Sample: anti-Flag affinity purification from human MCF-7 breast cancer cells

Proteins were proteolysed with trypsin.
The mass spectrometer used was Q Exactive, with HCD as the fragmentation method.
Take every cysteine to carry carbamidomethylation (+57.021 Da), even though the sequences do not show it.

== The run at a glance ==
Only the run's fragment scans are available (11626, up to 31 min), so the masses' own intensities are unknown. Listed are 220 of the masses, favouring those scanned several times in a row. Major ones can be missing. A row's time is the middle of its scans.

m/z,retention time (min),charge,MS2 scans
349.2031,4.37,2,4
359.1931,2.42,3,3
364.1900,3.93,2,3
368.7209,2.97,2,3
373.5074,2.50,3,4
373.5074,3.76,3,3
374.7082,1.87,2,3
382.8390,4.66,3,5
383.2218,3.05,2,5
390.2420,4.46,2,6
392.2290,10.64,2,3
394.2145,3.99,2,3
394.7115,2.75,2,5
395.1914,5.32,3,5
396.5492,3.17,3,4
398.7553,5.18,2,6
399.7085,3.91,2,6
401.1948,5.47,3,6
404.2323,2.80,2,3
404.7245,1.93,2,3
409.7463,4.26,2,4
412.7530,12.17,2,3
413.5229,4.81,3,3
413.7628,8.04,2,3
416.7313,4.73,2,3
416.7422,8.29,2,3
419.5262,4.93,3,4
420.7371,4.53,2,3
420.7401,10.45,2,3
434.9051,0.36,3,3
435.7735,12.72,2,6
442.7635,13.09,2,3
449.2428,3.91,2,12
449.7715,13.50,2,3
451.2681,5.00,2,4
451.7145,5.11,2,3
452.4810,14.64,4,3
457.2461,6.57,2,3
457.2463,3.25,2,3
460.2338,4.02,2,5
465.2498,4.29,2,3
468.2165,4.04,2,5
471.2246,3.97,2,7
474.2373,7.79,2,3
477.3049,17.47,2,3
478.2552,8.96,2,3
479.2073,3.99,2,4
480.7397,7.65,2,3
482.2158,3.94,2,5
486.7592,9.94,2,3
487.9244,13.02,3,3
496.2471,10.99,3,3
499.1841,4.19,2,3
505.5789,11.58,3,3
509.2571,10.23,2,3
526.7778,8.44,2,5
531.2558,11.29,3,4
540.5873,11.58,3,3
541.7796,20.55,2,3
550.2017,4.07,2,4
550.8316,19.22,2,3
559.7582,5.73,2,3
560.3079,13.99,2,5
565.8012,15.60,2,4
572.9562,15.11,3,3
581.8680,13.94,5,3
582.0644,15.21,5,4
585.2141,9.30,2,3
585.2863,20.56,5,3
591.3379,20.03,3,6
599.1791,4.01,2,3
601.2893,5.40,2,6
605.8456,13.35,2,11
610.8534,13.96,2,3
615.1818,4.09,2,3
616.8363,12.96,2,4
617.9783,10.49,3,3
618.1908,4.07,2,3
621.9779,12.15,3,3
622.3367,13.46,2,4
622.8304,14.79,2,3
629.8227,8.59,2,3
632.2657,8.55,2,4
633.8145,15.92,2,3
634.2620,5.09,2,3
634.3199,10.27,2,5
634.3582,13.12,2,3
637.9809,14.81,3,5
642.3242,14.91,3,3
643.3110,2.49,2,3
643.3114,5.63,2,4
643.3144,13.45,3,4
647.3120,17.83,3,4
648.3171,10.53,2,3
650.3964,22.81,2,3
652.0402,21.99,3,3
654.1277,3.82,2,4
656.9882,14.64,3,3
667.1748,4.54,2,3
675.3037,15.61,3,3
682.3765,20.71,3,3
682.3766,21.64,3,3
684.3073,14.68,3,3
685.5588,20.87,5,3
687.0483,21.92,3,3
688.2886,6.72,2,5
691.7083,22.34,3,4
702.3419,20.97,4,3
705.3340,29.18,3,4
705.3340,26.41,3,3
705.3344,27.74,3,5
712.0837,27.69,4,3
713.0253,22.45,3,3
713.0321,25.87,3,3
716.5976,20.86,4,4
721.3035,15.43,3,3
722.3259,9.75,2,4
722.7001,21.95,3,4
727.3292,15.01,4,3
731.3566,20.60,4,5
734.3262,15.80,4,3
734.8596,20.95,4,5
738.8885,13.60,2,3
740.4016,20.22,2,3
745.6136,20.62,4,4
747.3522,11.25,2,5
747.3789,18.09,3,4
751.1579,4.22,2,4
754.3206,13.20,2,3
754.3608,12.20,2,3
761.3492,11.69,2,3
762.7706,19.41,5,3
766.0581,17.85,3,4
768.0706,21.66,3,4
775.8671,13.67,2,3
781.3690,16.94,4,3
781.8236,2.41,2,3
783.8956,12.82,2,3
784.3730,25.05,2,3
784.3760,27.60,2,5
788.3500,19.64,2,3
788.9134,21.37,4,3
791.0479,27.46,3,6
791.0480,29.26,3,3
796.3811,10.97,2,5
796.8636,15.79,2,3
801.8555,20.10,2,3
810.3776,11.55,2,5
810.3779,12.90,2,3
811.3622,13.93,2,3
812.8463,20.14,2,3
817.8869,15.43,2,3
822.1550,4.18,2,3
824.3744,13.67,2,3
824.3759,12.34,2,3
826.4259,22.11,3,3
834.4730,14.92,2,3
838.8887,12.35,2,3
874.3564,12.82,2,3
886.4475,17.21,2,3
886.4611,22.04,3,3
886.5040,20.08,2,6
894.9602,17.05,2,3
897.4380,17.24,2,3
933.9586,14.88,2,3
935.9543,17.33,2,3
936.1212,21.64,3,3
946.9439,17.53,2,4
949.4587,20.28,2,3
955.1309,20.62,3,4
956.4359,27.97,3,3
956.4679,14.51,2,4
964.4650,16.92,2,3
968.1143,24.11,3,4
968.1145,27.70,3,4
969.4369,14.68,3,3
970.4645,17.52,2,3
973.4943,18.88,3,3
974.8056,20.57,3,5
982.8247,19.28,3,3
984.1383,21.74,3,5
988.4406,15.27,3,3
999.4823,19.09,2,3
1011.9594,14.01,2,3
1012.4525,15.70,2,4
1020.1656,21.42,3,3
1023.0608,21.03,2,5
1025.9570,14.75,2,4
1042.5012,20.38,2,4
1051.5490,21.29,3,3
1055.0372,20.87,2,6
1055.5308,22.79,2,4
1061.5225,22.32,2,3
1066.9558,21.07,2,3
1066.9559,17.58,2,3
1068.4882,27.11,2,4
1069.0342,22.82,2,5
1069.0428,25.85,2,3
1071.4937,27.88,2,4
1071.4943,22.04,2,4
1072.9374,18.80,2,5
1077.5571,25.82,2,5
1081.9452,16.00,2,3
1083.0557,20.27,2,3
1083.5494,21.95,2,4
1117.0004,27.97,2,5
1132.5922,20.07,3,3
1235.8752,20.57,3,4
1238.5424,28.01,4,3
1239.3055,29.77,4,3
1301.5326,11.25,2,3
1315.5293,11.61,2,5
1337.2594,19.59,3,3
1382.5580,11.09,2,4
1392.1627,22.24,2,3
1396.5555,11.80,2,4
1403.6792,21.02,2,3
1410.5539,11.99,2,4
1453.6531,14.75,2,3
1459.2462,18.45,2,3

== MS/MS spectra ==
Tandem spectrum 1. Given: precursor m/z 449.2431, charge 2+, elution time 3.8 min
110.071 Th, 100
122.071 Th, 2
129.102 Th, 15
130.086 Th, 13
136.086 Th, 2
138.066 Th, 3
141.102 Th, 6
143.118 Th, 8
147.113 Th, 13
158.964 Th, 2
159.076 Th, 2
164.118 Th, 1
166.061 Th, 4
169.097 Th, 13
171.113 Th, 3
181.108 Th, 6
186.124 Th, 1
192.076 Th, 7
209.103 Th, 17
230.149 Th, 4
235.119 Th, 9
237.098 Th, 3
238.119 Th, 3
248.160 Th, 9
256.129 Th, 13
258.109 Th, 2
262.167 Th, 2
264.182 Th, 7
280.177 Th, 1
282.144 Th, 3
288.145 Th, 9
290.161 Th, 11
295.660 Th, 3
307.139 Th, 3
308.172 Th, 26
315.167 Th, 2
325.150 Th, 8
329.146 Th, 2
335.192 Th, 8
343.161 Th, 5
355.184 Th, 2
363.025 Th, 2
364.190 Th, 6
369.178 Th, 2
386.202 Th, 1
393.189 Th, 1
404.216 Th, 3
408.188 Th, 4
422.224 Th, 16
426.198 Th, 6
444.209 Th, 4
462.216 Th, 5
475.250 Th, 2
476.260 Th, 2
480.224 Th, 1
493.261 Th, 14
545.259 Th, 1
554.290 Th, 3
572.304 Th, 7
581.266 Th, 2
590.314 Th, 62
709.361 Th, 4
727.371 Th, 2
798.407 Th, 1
Proposed peptide: VAHATAAEK
Reliability: fairly confident, 85%
Protein: Melanoma-associated antigen B1 (MAGEB1, P43366)
Marked peaks: imm(H) at 110.071 | y1-H2O+ at 129.102 | y1-NH3+ at 130.086 | a2+ at 143.118 | y1+ at 147.113 | b2+ at 171.113 | int AH-CO at 181.108 | int AH at 209.103 | a3+ at 280.177 | b3-H2O+ at 290.161 | y6++ at 295.660 | b3+ at 308.172 | int ATAA at 315.167 | y7-H2O++ at 355.184 | y7++ at 364.190 | y6-H2O+ at 572.304 | y6+ at 590.314 | y7-H2O+ at 709.361 | y7+ at 727.371 | y8+ at 798.407

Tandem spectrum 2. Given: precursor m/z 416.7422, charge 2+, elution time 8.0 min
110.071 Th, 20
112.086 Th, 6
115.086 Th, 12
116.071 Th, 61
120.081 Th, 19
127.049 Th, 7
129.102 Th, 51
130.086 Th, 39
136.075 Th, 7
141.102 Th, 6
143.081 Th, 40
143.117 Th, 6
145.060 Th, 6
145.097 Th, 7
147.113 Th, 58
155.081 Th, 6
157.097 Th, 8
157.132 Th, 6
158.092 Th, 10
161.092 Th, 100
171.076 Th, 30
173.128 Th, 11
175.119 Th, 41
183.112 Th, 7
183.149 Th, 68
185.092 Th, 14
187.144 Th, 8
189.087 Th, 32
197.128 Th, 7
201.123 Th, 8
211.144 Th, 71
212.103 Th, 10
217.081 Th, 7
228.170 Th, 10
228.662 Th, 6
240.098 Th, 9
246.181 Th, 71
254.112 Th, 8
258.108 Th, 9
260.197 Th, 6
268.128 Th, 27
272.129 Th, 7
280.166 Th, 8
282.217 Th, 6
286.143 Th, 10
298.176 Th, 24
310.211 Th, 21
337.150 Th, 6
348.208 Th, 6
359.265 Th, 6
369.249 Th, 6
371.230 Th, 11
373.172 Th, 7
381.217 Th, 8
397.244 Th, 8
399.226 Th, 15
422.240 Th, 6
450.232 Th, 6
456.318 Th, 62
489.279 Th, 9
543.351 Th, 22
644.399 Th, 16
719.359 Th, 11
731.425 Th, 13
Proposed peptide: TSTSPIVK
Reliability: confident, 99%
Marked peaks: y1-H2O+ at 129.102 | y1-NH3+ at 130.086 | y1+ at 147.113 | a2+ at 161.092 | b2-H2O+ at 171.076 | b2+ at 189.087 | y2-H2O+ at 228.170 | y4++ at 228.662 | y2+ at 246.181 | int SPI-H2O at 280.166 | int SPI at 298.176 | int PIV at 310.211 | y3+ at 359.265 | int STSP at 373.172 | int SPIV at 397.244 | int TSPI at 399.226 | y4+ at 456.318 | y5+ at 543.351 | y6+ at 644.399 | y7+ at 731.425

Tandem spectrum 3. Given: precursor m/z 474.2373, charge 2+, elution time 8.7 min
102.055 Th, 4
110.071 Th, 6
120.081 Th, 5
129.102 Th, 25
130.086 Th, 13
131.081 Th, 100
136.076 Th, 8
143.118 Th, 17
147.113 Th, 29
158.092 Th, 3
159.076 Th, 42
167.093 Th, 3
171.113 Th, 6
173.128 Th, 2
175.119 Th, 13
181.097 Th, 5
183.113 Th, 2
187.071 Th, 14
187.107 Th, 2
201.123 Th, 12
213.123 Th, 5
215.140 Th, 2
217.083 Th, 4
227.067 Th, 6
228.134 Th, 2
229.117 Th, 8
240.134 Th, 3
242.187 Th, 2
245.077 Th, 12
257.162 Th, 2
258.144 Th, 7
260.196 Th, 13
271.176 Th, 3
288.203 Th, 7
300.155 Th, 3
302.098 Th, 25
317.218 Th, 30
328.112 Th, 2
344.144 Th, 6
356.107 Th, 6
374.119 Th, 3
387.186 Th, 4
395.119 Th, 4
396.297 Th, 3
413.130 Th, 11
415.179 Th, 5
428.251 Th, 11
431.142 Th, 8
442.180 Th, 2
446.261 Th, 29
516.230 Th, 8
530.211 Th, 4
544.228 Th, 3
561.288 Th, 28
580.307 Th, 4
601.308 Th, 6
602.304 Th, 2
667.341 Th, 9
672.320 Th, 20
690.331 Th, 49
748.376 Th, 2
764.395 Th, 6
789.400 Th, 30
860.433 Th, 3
Proposed peptide: SAVEDEGLK
Reliability: confident, 99%
Protein: Heat shock 70 kDa protein 1A (HSPA1A, P0DMV8)
Marked peaks: imm(E) at 102.055 | y1-H2O+ at 129.102 | y1-NH3+ at 130.086 | a2+ at 131.081 | int AV-CO at 143.118 | y1+ at 147.113 | b2+ at 159.076 | int AV at 171.113 | int EG at 187.071 | int VE-CO at 201.123 | int ED-CO at 217.083 | int ED-H2O at 227.067 | int VE at 229.117 | b3-H2O+ at 240.134 | y2-H2O+ at 242.187 | int ED at 245.077 | b3+ at 258.144 | y2+ at 260.196 | int AVE at 300.155 | int DEG at 302.098 | y3+ at 317.218 | int VED at 344.144 | int EDE-H2O at 356.107 | int EDE at 374.119 | b4+ at 387.186 | int AVED at 415.179 | y4-H2O+ at 428.251 | int EDEG at 431.142 | y4+ at 446.261 | y5+ at 561.288 | y6-H2O+ at 672.320 | y6+ at 690.331 | y7+ at 789.400 | y8+ at 860.433

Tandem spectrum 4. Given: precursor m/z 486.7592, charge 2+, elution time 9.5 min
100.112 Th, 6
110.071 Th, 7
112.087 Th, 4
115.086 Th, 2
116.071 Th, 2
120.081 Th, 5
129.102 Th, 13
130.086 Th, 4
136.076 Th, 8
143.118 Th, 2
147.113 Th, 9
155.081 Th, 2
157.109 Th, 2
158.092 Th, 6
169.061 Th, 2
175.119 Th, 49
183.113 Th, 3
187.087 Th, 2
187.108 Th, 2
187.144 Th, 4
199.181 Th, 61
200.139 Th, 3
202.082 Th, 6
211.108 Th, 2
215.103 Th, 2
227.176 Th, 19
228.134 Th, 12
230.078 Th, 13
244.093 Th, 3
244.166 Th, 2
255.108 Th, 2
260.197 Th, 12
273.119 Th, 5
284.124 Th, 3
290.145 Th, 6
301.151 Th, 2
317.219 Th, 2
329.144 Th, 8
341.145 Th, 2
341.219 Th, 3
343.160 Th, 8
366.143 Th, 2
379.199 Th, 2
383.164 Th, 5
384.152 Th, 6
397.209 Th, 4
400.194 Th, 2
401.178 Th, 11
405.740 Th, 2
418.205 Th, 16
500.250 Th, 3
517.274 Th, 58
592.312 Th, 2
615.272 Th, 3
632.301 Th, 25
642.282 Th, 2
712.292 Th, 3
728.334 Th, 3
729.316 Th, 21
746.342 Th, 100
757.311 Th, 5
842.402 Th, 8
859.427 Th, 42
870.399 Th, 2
Proposed peptide: ILNDVQDR
Reliability: confident, 99%
Protein: Spliceosome RNA helicase DDX39B (DDX39B, Q13838) (or a close relative)
Marked peaks: imm(R-NH3) at 112.087 | y1-H2O+ at 157.109 | y1-NH3+ at 158.092 | y1+ at 175.119 | int DV-CO at 187.108 | a2+ at 199.181 | int LN-CO at 200.139 | int ND-CO at 202.082 | int DV at 215.103 | b2+ at 227.176 | int LN at 228.134 | int ND at 230.078 | int QD at 244.093 | y2-NH3+ at 273.119 | y2+ at 290.145 | int NDV at 329.144 | b3+ at 341.219 | int LND at 343.160 | y3-H2O+ at 400.194 | y3-NH3+ at 401.178 | y3+ at 418.205 | y4-NH3+ at 500.250 | y4+ at 517.274 | y5-NH3+ at 615.272 | y5+ at 632.301 | y6-H2O+ at 728.334 | y6-NH3+ at 729.316 | y6+ at 746.342 | y7-NH3+ at 842.402 | y7+ at 859.427

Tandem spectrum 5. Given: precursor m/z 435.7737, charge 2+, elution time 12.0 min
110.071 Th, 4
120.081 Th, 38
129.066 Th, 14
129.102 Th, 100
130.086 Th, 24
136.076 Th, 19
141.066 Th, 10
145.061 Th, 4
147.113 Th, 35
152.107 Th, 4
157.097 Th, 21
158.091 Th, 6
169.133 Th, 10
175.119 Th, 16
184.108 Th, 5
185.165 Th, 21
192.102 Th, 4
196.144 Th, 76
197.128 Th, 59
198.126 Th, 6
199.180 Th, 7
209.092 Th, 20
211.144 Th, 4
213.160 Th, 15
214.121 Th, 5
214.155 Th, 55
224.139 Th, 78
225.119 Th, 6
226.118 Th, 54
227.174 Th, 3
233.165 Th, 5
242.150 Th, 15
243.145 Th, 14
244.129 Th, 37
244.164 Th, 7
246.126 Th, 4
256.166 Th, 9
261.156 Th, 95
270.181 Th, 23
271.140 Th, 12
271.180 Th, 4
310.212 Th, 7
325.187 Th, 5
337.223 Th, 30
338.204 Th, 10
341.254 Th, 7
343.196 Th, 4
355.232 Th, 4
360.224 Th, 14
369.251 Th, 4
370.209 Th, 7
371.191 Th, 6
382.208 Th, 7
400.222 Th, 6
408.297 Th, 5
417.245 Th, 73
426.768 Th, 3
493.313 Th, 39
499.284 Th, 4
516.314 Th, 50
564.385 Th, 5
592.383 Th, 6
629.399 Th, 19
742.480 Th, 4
Proposed peptide: QLIVGVNK
Reliability: confident, 99%
Protein: Elongation factor 1-alpha 1 (EEF1A1, P68104) (or a close relative)
Marked peaks: y1-H2O+ at 129.102 | y1-NH3+ at 130.086 | y1+ at 147.113 | int VG at 157.097 | int IV-CO at 185.165 | int LI-CO at 199.180 | int IV at 213.160 | a2+ at 214.155 | b2-H2O+ at 224.139 | int LI at 227.174 | b2+ at 242.150 | y2-H2O+ at 243.145 | y2-NH3+ at 244.129 | int VGV at 256.166 | y2+ at 261.156 | int IVG at 270.181 | int GVN at 271.140 | b3-H2O+ at 337.223 | b3-NH3+ at 338.204 | y3-NH3+ at 343.196 | b3+ at 355.232 | y3+ at 360.224 | int IVGV at 369.251 | int VGVN at 370.209 | y4-NH3+ at 400.222 | y4+ at 417.245 | precursor-H2O++ at 426.768 | b5-H2O+ at 493.313 | y5-NH3+ at 499.284 | y5+ at 516.314 | b6-H2O+ at 592.383 | y6+ at 629.399 | y7+ at 742.480

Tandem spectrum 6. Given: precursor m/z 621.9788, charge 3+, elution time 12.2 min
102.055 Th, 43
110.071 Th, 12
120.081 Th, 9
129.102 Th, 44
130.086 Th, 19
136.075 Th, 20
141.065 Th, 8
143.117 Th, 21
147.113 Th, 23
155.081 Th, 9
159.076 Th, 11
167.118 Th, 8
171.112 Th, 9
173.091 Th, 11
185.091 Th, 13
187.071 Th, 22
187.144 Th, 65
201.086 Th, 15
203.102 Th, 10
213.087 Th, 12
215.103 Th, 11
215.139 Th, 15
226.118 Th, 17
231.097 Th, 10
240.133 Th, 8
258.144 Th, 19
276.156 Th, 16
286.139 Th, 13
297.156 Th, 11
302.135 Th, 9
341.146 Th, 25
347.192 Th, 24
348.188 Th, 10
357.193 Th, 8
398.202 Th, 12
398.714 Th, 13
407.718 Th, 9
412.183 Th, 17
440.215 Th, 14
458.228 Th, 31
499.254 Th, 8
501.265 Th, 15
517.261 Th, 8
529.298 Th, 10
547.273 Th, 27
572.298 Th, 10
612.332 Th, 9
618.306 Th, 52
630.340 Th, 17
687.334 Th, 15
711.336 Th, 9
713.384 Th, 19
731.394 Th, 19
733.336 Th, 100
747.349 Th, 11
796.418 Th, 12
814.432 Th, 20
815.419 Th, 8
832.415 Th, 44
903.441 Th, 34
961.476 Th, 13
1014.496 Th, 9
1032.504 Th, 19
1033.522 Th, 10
Proposed peptide: TLKGETTTEAVDAAT[Formyl]AEK
Reliability: fairly confident, 90%
Protein: Immunoglobulin G-binding protein G (spg, P06654, Streptococcus sp.), a common contaminant
Marked peaks: imm(E) at 102.055 | y1-H2O+ at 129.102 | y1-NH3+ at 130.086 | int AV-CO at 143.117 | y1+ at 147.113 | int GE-CO at 159.076 | int AV at 171.112 | int EA-CO at 173.091 | int TT-H2O at 185.091 | int GE at 187.071 | a2+ at 187.144 | int EA at 201.086 | int TT at 203.102 | int ET-H2O at 213.087 | int VD at 215.103 | b2+ at 215.139 | int ET at 231.097 | y2-H2O+ at 258.144 | y2+ at 276.156 | int AVD at 286.139 | int TEA at 302.135 | y3+ at 347.192 | b7-H2O++ at 357.193 | b8-H2O++ at 407.718 | y4-H2O+ at 458.228 | b5+ at 529.298 | y5+ at 547.273 | b6-H2O+ at 612.332 | y6+ at 618.306 | b6+ at 630.340 | b7-H2O+ at 713.384 | b7+ at 731.394 | y7+ at 733.336 | b8-H2O+ at 814.432 | b8-NH3+ at 815.419 | y8+ at 832.415 | y9+ at 903.441 | b9+ at 961.476 | b10-H2O+ at 1014.496

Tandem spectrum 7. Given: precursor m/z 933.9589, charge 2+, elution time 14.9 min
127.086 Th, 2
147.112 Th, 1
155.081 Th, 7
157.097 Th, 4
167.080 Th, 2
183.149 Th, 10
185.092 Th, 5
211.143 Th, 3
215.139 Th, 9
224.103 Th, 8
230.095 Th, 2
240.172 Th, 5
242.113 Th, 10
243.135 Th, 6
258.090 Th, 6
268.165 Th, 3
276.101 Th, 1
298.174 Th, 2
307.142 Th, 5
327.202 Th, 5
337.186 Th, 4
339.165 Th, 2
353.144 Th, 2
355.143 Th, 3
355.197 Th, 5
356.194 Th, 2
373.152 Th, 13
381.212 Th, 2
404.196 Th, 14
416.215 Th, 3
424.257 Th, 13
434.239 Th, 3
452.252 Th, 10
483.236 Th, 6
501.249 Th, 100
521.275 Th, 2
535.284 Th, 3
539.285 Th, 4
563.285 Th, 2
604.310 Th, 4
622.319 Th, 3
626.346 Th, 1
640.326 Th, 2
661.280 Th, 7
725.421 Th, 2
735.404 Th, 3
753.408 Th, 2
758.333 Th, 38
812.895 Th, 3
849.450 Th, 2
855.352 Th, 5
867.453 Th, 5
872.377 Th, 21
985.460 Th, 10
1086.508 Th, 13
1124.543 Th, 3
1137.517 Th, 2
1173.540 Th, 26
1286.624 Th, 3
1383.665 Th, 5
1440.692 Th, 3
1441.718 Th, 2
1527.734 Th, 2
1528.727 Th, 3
Proposed peptide: LEPSGPISTINPCPPCK
Reliability: confident, 99%
Marked peaks: int GP-CO at 127.086 | y1+ at 147.112 | int GP at 155.081 | int PS-CO at 157.097 | int PS-H2O at 167.080 | int PI-CO at 183.149 | int PS at 185.092 | int PI at 211.143 | a2+ at 215.139 | int PSG-H2O at 224.103 | int PC-CO at 230.095 | int PSG at 242.113 | b2+ at 243.135 | int PC at 258.090 | int GPI at 268.165 | int PIS at 298.174 | y2+ at 307.142 | int PSGP at 339.165 | int PCP at 355.143 | int SGPI at 355.197 | y3+ at 404.196 | int STIN at 416.215 | int PSGPI at 452.252 | y4-H2O+ at 483.236 | y4+ at 501.249 | int PSGPIS at 539.285 | b6-H2O+ at 563.285 | y5+ at 661.280 | y6+ at 758.333 | y15++ at 812.895 | y7-NH3+ at 855.352 | y7+ at 872.377 | y8+ at 985.460 | y9+ at 1086.508 | y10+ at 1173.540 | y11+ at 1286.624 | y12+ at 1383.665 | y13+ at 1440.692 | y14+ at 1527.734 | y14+ iso1 at 1528.727

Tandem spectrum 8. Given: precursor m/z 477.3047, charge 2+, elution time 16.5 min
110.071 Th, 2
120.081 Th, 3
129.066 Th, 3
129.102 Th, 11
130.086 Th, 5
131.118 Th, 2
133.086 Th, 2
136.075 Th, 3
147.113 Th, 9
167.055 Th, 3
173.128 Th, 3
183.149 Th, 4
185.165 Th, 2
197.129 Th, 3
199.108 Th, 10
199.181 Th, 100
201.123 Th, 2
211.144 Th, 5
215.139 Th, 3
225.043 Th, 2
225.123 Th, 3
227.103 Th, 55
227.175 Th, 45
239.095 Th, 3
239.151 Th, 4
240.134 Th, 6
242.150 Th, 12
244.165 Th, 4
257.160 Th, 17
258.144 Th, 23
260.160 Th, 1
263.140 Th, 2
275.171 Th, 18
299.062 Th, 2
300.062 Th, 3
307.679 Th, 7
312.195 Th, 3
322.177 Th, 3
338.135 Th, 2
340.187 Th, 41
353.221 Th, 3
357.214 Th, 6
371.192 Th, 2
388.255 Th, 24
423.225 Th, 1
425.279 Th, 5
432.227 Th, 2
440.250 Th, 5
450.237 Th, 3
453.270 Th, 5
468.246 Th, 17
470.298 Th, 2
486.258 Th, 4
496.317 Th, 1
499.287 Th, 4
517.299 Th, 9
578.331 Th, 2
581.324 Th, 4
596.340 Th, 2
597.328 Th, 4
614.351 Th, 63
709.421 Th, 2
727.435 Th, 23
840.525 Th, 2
Proposed peptide: IIIPEIQK
Reliability: confident, 99%
Protein: Exportin-2 (CSE1L, P55060)
Marked peaks: y1-H2O+ at 129.102 | y1-NH3+ at 130.086 | y1+ at 147.113 | int IP-CO at 183.149 | int PE-CO at 199.108 | a2+ at 199.181 | int IP at 211.144 | int PE at 227.103 | b2+ at 227.175 | int IQ at 242.150 | y2-H2O+ at 257.160 | y2-NH3+ at 258.144 | y2+ at 275.171 | y5++ at 307.679 | int IPE-H2O at 322.177 | int IPE at 340.187 | int EIQ at 371.192 | y3+ at 388.255 | int IIPE at 453.270 | int PEIQ at 468.246 | y4-H2O+ at 499.287 | y4+ at 517.299 | y5-H2O+ at 596.340 | y5-NH3+ at 597.328 | y5+ at 614.351 | y6-H2O+ at 709.421 | y6+ at 727.435 | y7+ at 840.525

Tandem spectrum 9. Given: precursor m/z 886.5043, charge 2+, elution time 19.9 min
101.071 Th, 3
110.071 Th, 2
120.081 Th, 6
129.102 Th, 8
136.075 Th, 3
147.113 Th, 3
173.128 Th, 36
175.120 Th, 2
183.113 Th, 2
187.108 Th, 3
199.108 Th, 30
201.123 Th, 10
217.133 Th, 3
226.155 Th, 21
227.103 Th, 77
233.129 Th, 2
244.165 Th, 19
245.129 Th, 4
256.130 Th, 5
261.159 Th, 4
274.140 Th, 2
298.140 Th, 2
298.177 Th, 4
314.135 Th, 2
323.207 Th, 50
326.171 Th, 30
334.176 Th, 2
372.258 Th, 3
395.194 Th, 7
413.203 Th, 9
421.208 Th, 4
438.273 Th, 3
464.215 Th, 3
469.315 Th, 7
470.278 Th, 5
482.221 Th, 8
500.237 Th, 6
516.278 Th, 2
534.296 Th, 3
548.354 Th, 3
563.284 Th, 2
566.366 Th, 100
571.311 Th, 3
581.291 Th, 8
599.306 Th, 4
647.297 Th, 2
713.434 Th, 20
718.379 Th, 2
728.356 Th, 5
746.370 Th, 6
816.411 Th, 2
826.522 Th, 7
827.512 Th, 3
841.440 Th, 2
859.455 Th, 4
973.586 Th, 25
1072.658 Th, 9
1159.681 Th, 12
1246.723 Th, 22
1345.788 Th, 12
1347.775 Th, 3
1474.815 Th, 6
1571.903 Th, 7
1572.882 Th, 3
Proposed peptide: TVPEVSSVFIFPPKPK
Reliability: confident, 99%
Marked peaks: imm(F) at 120.081 | y1-H2O+ at 129.102 | y1+ at 147.113 | a2+ at 173.128 | b2-H2O+ at 183.113 | int VS at 187.108 | int PE-CO at 199.108 | b2+ at 201.123 | int FP-CO at 217.133 | y2-H2O+ at 226.155 | int PE at 227.103 | y2+ at 244.165 | int FP at 245.129 | int VSS-H2O at 256.130 | int FI at 261.159 | int VSS at 274.140 | b3+ at 298.177 | int PPK at 323.207 | int VPE at 326.171 | int SVF at 334.176 | y3+ at 372.258 | int PEVS at 413.203 | int SSVF at 421.208 | y4+ at 469.315 | int FPPK at 470.278 | int PEVSS at 500.237 | y5+ at 566.366 | int PEVSSV at 599.306 | y6+ at 713.434 | y7+ at 826.522 | y8+ at 973.586 | y9+ at 1072.658 | y10+ at 1159.681 | y11+ at 1246.723 | y12+ at 1345.788 | y13+ at 1474.815 | y14+ at 1571.903

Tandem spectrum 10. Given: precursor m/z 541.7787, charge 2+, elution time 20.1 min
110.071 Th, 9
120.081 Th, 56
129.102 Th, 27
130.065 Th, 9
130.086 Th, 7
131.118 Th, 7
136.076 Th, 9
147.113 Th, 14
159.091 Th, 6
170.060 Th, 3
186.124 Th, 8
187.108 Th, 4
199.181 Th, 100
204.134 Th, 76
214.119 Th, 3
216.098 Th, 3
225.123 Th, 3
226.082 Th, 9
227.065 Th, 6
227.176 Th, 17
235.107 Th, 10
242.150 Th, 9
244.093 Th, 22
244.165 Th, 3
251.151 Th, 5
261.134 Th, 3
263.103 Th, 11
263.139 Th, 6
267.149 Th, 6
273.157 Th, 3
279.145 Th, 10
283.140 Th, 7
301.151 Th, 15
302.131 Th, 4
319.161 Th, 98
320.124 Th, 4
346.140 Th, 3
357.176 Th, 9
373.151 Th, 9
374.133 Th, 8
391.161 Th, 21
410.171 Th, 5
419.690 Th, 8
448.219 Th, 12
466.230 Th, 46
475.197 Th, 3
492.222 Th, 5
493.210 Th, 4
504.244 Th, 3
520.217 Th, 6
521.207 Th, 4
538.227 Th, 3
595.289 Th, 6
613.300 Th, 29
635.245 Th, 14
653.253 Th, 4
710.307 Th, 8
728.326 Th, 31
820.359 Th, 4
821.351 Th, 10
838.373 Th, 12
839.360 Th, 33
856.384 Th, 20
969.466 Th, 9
Proposed peptide: LLQDFFN[Deamidated]GK
Reliability: confident, 99%
Protein: Heat shock cognate 71 kDa protein (HSPA8, P11142) (or a close relative)
Marked peaks: imm(F) at 120.081 | y1-H2O+ at 129.102 | y1-NH3+ at 130.086 | y1+ at 147.113 | y2-H2O+ at 186.124 | y2-NH3+ at 187.108 | a2+ at 199.181 | y2+ at 204.134 | int QD-CO at 216.098 | b2+ at 227.176 | int DF-CO at 235.107 | int LQ at 242.150 | int QD at 244.093 | int DF at 263.103 | y3-H2O+ at 301.151 | y3+ at 319.161 | int FN[Deamidated]G at 320.124 | int LQD at 357.176 | int QDF at 391.161 | int DFF at 410.171 | y7-H2O++ at 419.690 | y4-H2O+ at 448.219 | y4+ at 466.230 | int LQDF at 504.244 | int QDFF at 538.227 | y5+ at 613.300 | y6+ at 728.326 | y7-H2O+ at 838.373 | y7-NH3+ at 839.360 | y7+ at 856.384 | y8+ at 969.466

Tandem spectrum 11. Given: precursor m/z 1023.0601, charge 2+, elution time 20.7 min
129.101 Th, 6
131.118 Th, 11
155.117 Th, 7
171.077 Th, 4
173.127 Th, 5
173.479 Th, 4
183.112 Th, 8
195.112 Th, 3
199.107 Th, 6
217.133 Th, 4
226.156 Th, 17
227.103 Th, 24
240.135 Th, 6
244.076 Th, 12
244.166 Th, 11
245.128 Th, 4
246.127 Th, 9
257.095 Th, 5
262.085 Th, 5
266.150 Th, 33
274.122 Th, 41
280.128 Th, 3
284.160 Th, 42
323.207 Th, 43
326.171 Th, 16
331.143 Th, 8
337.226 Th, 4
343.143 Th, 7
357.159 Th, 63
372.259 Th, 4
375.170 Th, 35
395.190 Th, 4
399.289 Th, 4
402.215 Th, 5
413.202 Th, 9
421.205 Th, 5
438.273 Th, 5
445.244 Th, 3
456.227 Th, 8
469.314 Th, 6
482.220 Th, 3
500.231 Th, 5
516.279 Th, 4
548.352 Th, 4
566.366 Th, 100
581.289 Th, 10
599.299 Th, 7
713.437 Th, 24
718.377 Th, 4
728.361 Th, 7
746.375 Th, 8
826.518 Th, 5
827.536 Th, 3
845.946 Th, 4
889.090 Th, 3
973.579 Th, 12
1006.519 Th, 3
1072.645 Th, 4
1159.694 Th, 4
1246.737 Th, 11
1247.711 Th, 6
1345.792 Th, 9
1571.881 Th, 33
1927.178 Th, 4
Compared with scan 9, this peptide measures about 273.11 Da heavier. The peaks in common include scan 9's y5+, y6+, y7+, y8+, y9+, y10+, y12+ and y14+.
Proposed peptide: ICTVPEVSSVFIFPPKPK
Reliability: confident, 99%
Marked peaks: y1-H2O+ at 129.101 | int PP at 195.112 | int PE-CO at 199.107 | int FP-CO at 217.133 | y2-H2O+ at 226.156 | int PE at 227.103 | int CT-H2O at 244.076 | y2+ at 244.166 | int FP at 245.128 | a2+ at 246.127 | int CT at 262.085 | b2+ at 274.122 | int PPK at 323.207 | int VPE at 326.171 | b3-H2O+ at 357.159 | y3+ at 372.259 | b3+ at 375.170 | int PEVS at 413.202 | int SSVF at 421.205 | b4-H2O+ at 456.227 | y4+ at 469.314 | y5+ at 566.366 | int PEVSSV at 599.299 | y6+ at 713.437 | y7+ at 826.518 | y8+ at 973.579 | y9+ at 1072.645 | y10+ at 1159.694 | y12+ at 1345.792 | y14+ at 1571.881

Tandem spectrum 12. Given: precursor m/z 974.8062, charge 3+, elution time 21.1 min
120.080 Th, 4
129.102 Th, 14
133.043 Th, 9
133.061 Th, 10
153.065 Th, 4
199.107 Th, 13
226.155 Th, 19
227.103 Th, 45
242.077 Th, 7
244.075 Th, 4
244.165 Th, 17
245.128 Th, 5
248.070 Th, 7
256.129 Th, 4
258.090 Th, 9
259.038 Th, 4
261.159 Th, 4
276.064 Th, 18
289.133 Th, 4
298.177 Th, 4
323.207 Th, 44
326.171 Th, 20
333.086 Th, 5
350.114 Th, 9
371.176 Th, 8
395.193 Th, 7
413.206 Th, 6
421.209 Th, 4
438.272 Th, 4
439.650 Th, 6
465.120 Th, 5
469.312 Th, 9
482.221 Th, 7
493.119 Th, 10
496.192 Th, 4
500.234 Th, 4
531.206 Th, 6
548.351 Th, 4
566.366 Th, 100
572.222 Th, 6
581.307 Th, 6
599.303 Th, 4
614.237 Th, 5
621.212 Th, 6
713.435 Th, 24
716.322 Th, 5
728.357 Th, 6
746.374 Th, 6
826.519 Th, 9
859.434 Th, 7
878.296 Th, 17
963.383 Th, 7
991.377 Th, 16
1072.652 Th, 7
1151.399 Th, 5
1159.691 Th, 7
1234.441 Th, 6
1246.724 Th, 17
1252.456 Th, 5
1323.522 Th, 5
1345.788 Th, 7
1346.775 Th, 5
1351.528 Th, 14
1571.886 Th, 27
Compared with scan 11, this peptide measures about 877.29 Da heavier. The peaks in common include that scan's y4+, y5+, y6+, y7+, y9+, y10+, y12+ and y14+. Moved by the same mass: that scan's b2+ to 1151.399 (b9+ here), b3+ to 1252.456 (b10+ here).
Proposed peptide: DCGCKPCICTVPEVSSVFIFPPKPK
Reliability: confident, 99%
Marked peaks: imm(F) at 120.080 | y1-H2O+ at 129.102 | imm(C(cam)) at 133.043 | int PE-CO at 199.107 | y2-H2O+ at 226.155 | int PE at 227.103 | y2+ at 244.165 | int FP at 245.128 | a2+ at 248.070 | int PC at 258.090 | int FI at 261.159 | b2+ at 276.064 | int CK at 289.133 | int TVP at 298.177 | int PPK at 323.207 | int VPE at 326.171 | b3+ at 333.086 | int PCI at 371.176 | int PEVS at 413.206 | int SSVF at 421.209 | b7++ at 439.650 | a4+ at 465.120 | y4+ at 469.312 | b4+ at 493.119 | b8++ at 496.192 | int PEVSS at 500.234 | int PCIC at 531.206 | y5+ at 566.366 | int PEVSSV at 599.303 | b5+ at 621.212 | y6+ at 713.435 | y7+ at 826.519 | b7+ at 878.296 | a8+ at 963.383 | b8+ at 991.377 | y9+ at 1072.652 | b9+ at 1151.399 | y10+ at 1159.691 | b10-H2O+ at 1234.441 | y11+ at 1246.724 | b10+ at 1252.456 | y12+ at 1345.788 | b11+ at 1351.528 | y14+ at 1571.886

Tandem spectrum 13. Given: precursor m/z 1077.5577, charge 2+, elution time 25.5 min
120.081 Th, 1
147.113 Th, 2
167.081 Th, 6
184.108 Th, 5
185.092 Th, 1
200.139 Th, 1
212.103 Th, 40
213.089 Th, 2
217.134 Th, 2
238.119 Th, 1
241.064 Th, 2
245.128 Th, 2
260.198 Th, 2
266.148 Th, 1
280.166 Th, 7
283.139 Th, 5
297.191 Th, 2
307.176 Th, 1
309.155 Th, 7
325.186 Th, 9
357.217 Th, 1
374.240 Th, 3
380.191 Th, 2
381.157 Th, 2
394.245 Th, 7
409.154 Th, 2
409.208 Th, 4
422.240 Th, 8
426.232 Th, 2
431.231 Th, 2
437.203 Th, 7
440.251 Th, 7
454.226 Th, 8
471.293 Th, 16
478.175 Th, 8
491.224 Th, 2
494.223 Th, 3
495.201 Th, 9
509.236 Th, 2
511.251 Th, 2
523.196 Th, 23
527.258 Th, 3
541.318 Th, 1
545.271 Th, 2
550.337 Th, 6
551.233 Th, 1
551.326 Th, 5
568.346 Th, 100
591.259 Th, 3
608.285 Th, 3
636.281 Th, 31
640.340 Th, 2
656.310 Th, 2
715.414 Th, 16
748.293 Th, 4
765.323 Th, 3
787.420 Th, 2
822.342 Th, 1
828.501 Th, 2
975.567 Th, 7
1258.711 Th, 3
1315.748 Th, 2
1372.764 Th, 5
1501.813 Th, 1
Proposed peptide: CPAPNLEGGPSVFIFPPNIK
Reliability: confident, 99%
Marked peaks: imm(F) at 120.081 | y1+ at 147.113 | int PS-H2O at 167.081 | int PN-CO at 184.108 | int PS at 185.092 | int PN at 212.103 | int FP-CO at 217.134 | int FP at 245.128 | y2+ at 260.198 | int PAP at 266.148 | int APN at 283.139 | int PPN at 309.155 | int PNL at 325.186 | y3-NH3+ at 357.217 | y3+ at 374.240 | int PAPN at 380.191 | int PPNI at 422.240 | int PSVF at 431.231 | y4+ at 471.293 | int PNLEG at 511.251 | b5-NH3+ at 523.196 | y5+ at 568.346 | b6-NH3+ at 636.281 | y6+ at 715.414 | b7-NH3+ at 765.323 | b8-NH3+ at 822.342 | y7+ at 828.501 | y8+ at 975.567 | y11+ at 1258.711 | y12+ at 1315.748 | y13+ at 1372.764 | y14+ at 1501.813

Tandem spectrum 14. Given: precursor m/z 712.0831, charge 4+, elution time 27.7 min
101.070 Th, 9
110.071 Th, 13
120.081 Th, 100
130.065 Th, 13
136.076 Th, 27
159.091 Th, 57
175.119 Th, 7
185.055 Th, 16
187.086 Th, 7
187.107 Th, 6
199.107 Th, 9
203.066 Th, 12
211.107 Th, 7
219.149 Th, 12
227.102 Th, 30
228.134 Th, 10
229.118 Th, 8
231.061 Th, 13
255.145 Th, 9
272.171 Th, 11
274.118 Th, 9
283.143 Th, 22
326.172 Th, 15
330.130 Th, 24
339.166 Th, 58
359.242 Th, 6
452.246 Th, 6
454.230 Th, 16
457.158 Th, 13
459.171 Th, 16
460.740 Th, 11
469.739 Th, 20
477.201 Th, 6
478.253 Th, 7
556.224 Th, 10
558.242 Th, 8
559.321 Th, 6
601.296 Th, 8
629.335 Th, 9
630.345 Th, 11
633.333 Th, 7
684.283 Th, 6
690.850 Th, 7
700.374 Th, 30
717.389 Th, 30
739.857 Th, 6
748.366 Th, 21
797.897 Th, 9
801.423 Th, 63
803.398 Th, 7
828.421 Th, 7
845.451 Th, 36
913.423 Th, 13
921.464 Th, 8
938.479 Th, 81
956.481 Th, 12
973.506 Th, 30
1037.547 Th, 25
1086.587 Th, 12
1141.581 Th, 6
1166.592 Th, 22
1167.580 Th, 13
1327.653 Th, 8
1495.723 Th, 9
Proposed peptide: DDPEVQFSWFVDDVEVHTAQTQPR
Reliability: confident, 99%
Marked peaks: imm(Q) at 101.070 | imm(H) at 110.071 | imm(F) at 120.081 | imm(W) at 159.091 | y1+ at 175.119 | int PE-CO at 199.107 | a2+ at 203.066 | int EV-H2O at 211.107 | int PE at 227.102 | int VQ at 228.134 | int EV at 229.118 | b2+ at 231.061 | y2-NH3+ at 255.145 | y2+ at 272.171 | int SW at 274.118 | int PEV at 326.172 | int VDD at 330.130 | int PEVQ at 454.230 | b4+ at 457.158 | int DDVE at 459.171 | y8-H2O++ at 460.740 | y8++ at 469.739 | int FVDD at 477.201 | b5+ at 556.224 | int PEVQF at 601.296 | y5+ at 629.335 | y11++ at 633.333 | b6+ at 684.283 | y12++ at 690.850 | y6+ at 700.374 | y13++ at 748.366 | y14++ at 797.897 | y7+ at 801.423 | y8+ at 938.479 | y9+ at 1037.547 | y10+ at 1166.592 | y13+ at 1495.723

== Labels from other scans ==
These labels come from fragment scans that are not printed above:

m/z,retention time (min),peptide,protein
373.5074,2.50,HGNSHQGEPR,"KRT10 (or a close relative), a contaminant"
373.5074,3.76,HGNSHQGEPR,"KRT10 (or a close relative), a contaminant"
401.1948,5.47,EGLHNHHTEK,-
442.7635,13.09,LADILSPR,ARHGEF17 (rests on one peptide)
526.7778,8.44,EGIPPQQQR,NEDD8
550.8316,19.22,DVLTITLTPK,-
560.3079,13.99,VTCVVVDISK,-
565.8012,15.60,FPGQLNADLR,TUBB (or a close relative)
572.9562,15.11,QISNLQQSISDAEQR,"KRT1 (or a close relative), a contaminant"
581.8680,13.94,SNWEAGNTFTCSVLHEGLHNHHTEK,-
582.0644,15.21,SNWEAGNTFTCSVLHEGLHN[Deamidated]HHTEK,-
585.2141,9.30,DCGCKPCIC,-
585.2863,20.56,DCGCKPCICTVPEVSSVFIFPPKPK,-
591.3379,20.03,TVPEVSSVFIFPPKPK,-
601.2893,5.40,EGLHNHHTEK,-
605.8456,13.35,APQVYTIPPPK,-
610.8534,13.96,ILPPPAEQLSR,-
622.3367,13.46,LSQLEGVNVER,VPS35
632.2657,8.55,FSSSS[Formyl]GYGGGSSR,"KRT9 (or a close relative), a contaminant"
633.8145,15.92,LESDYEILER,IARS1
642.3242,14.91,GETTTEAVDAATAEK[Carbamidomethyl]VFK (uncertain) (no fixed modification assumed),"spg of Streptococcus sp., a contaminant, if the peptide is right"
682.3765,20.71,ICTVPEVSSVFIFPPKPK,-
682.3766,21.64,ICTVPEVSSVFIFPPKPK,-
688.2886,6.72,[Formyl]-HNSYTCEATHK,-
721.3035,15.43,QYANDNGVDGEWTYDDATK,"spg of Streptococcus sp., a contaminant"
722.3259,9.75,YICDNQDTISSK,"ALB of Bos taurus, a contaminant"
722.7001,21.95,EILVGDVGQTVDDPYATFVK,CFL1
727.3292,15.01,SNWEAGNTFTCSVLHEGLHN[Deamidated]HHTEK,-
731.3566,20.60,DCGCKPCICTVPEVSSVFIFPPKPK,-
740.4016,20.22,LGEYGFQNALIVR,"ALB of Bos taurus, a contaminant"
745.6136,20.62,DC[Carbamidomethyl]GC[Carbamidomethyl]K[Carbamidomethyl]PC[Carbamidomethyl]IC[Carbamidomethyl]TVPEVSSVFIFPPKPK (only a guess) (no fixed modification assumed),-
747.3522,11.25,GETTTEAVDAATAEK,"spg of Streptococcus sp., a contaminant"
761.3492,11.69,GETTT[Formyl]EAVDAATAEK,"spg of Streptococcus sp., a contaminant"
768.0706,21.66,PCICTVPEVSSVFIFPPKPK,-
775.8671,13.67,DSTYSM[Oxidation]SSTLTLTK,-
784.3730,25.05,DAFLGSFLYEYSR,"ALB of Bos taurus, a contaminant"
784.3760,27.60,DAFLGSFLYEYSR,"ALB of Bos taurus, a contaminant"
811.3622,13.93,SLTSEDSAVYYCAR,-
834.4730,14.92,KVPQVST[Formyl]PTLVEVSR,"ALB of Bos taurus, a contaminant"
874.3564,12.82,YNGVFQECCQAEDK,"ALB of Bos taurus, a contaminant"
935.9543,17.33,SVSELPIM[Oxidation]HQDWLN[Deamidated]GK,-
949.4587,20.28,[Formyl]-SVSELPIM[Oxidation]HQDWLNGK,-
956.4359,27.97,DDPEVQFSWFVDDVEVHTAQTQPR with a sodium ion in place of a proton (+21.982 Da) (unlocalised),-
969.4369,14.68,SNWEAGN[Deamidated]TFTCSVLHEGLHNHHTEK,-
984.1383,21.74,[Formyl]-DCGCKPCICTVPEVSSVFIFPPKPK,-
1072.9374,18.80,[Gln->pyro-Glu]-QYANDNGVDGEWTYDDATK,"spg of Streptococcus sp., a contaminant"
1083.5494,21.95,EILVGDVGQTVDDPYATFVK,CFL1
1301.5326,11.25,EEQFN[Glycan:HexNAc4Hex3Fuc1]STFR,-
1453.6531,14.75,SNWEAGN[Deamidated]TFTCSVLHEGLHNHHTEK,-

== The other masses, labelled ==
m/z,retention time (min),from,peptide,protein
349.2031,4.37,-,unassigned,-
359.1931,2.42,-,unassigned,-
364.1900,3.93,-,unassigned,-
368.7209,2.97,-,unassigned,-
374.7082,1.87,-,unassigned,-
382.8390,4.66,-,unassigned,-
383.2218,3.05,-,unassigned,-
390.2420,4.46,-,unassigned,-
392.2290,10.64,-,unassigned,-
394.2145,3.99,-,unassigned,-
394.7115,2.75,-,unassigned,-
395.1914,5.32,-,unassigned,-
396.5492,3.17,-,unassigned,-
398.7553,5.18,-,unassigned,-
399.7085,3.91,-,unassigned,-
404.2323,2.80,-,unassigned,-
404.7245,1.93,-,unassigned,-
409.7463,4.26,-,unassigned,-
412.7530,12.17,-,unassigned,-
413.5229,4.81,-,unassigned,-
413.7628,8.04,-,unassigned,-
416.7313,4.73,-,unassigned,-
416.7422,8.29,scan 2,TSTSPIVK,-
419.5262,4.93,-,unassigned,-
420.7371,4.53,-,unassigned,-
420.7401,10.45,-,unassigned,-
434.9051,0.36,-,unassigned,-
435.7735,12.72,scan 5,QLIVGVNK,EEF1A1 (or a close relative)
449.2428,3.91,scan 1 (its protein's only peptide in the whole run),VAHATAAEK,MAGEB1 (rests on one peptide)
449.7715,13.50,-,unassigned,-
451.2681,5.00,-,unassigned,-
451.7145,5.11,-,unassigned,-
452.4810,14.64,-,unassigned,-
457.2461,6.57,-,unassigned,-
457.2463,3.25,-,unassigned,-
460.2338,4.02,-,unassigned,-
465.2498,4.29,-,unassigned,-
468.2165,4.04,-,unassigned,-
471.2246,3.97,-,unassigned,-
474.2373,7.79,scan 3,SAVEDEGLK,HSPA1A
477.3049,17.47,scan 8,IIIPEIQK,CSE1L
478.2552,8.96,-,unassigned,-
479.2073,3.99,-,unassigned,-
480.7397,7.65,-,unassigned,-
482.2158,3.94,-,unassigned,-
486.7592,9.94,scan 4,ILNDVQDR,DDX39B (or a close relative)
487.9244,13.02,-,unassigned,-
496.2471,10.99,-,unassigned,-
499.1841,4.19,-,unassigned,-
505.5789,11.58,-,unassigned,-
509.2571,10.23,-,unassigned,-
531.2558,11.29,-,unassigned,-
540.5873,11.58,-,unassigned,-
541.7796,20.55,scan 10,LLQDFFN[Deamidated]GK,HSPA8 (or a close relative)
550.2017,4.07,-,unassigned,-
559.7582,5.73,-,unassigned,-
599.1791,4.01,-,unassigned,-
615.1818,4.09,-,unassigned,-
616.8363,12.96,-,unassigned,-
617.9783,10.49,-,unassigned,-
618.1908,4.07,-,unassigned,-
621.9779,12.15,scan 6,TLKGETTTEAVDAAT[Formyl]AEK,"spg of Streptococcus sp., a contaminant"
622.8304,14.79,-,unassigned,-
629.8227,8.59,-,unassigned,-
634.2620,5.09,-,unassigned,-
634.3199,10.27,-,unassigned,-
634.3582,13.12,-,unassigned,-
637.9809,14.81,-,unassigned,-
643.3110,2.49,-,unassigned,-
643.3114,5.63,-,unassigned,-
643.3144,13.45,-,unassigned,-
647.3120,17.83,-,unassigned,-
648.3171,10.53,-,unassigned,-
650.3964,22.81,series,"probably a PEG-type polymer or detergent, one of a series 44.026 Da apart in neutral mass",-
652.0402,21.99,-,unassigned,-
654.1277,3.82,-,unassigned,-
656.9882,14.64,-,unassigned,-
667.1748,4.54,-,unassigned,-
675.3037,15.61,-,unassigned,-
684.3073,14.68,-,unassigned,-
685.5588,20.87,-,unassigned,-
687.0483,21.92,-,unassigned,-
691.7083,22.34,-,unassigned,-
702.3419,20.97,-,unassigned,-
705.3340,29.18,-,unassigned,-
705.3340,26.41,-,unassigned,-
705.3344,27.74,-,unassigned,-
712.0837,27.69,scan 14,DDPEVQFSWFVDDVEVHTAQTQPR,-
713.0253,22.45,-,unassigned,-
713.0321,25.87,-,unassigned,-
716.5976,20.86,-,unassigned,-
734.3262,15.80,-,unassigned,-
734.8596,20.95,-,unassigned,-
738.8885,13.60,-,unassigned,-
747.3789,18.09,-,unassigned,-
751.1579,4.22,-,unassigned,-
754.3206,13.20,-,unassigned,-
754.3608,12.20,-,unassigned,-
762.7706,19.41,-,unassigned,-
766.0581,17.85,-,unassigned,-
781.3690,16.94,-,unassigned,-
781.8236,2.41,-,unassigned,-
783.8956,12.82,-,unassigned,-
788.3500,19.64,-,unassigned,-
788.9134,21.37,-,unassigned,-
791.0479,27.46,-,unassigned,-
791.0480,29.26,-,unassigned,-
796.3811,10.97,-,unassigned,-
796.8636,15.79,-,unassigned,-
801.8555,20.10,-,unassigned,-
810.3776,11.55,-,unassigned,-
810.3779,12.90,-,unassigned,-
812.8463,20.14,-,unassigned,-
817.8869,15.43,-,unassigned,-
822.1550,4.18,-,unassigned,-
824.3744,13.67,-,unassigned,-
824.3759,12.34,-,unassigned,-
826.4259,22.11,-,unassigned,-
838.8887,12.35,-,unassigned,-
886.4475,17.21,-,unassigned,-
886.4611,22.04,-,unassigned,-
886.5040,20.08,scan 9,TVPEVSSVFIFPPKPK,-
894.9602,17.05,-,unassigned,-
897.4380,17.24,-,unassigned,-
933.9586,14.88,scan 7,LEPSGPISTINPCPPCK,-
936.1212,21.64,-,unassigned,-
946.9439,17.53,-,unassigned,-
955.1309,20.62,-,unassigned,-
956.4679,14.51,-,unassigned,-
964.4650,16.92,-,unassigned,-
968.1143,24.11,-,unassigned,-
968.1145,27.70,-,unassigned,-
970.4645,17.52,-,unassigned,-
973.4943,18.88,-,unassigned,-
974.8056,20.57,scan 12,DCGCKPCICTVPEVSSVFIFPPKPK,-
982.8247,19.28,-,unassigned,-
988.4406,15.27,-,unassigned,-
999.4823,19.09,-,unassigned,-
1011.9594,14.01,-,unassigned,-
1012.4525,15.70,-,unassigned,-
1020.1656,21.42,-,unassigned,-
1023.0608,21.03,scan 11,ICTVPEVSSVFIFPPKPK,-
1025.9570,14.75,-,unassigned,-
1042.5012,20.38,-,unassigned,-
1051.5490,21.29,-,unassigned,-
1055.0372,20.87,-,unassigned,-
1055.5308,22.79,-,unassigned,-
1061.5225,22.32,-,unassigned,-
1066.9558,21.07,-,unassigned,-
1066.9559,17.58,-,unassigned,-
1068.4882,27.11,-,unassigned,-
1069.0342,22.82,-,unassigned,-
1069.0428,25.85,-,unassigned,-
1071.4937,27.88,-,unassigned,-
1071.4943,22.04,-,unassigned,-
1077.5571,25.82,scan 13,CPAPNLEGGPSVFIFPPNIK,-
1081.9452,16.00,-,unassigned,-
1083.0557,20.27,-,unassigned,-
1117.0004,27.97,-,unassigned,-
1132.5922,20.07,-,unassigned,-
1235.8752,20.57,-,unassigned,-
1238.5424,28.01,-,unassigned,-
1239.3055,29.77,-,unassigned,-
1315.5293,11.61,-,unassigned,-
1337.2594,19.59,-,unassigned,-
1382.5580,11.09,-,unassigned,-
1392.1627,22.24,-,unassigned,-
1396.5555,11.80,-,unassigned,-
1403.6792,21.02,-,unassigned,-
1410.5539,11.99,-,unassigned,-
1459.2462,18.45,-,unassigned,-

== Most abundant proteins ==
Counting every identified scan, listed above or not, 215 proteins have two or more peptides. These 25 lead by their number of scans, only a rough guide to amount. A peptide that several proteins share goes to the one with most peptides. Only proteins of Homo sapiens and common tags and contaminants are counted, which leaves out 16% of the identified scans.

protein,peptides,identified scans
"Albumin (ALB, P02769, Bos taurus), a common contaminant",61,170
"Immunoglobulin G-binding protein G (spg, P06654, Streptococcus sp.), a common contaminant",26,85
"Keratin, type II cytoskeletal 1 (KRT1, P04264), a common contaminant",39,75
"Keratin, type I cytoskeletal 10 (KRT10, P13645), a common contaminant",30,50
"Keratin, type I cytoskeletal 9 (KRT9, P35527), a common contaminant",29,46
"Phosphatidylinositol 3,4,5-trisphosphate 3-phosphatase and dual-specificity protein phosphatase PTEN (PTEN, P60484)",26,36
"Tubulin beta chain (TUBB, P07437)",19,32
"Heat shock 70 kDa protein 1A (HSPA1A, P0DMV8)",20,29
"Trypsin (P00761, Sus scrofa), a common contaminant",18,29
"Keratin, type II cytoskeletal 2 epidermal (KRT2, P35908), a common contaminant",23,26
"Elongation factor 1-alpha 1 (EEF1A1, P68104) (or a close relative)",18,26
"Elongation factor 2 (EEF2, P13639)",22,25
"Heat shock protein HSP 90-beta (HSP90AB1, P08238)",20,24
"NEDD8-activating enzyme E1 catalytic subunit (UBA3, Q8TBC4)",17,23
"Large ribosomal subunit protein uL4 (RPL4, P36578)",17,23
"Tubulin alpha-1A chain (TUBA1A, Q71U36) (or a close relative)",13,22
"Cullin-4B (CUL4B, Q13620)",18,21
"NEDD8-activating enzyme E1 regulatory subunit (NAE1, Q13564)",16,21
"Stress-70 protein, mitochondrial (HSPA9, P38646)",18,19
"Keratin, type I cytoskeletal 16 (KRT16, P08779), a common contaminant",15,19
"Heat shock cognate 71 kDa protein (HSPA8, P11142)",13,19
"Keratin, type II cytoskeletal 6C (KRT6C, P48668) (or a close relative), a common contaminant",15,18
"Exportin-2 (CSE1L, P55060)",15,16
"ATP-dependent RNA helicase DDX3X (DDX3X, O00571)",14,15
"Eukaryotic initiation factor 4A-I (EIF4A1, P60842)",13,15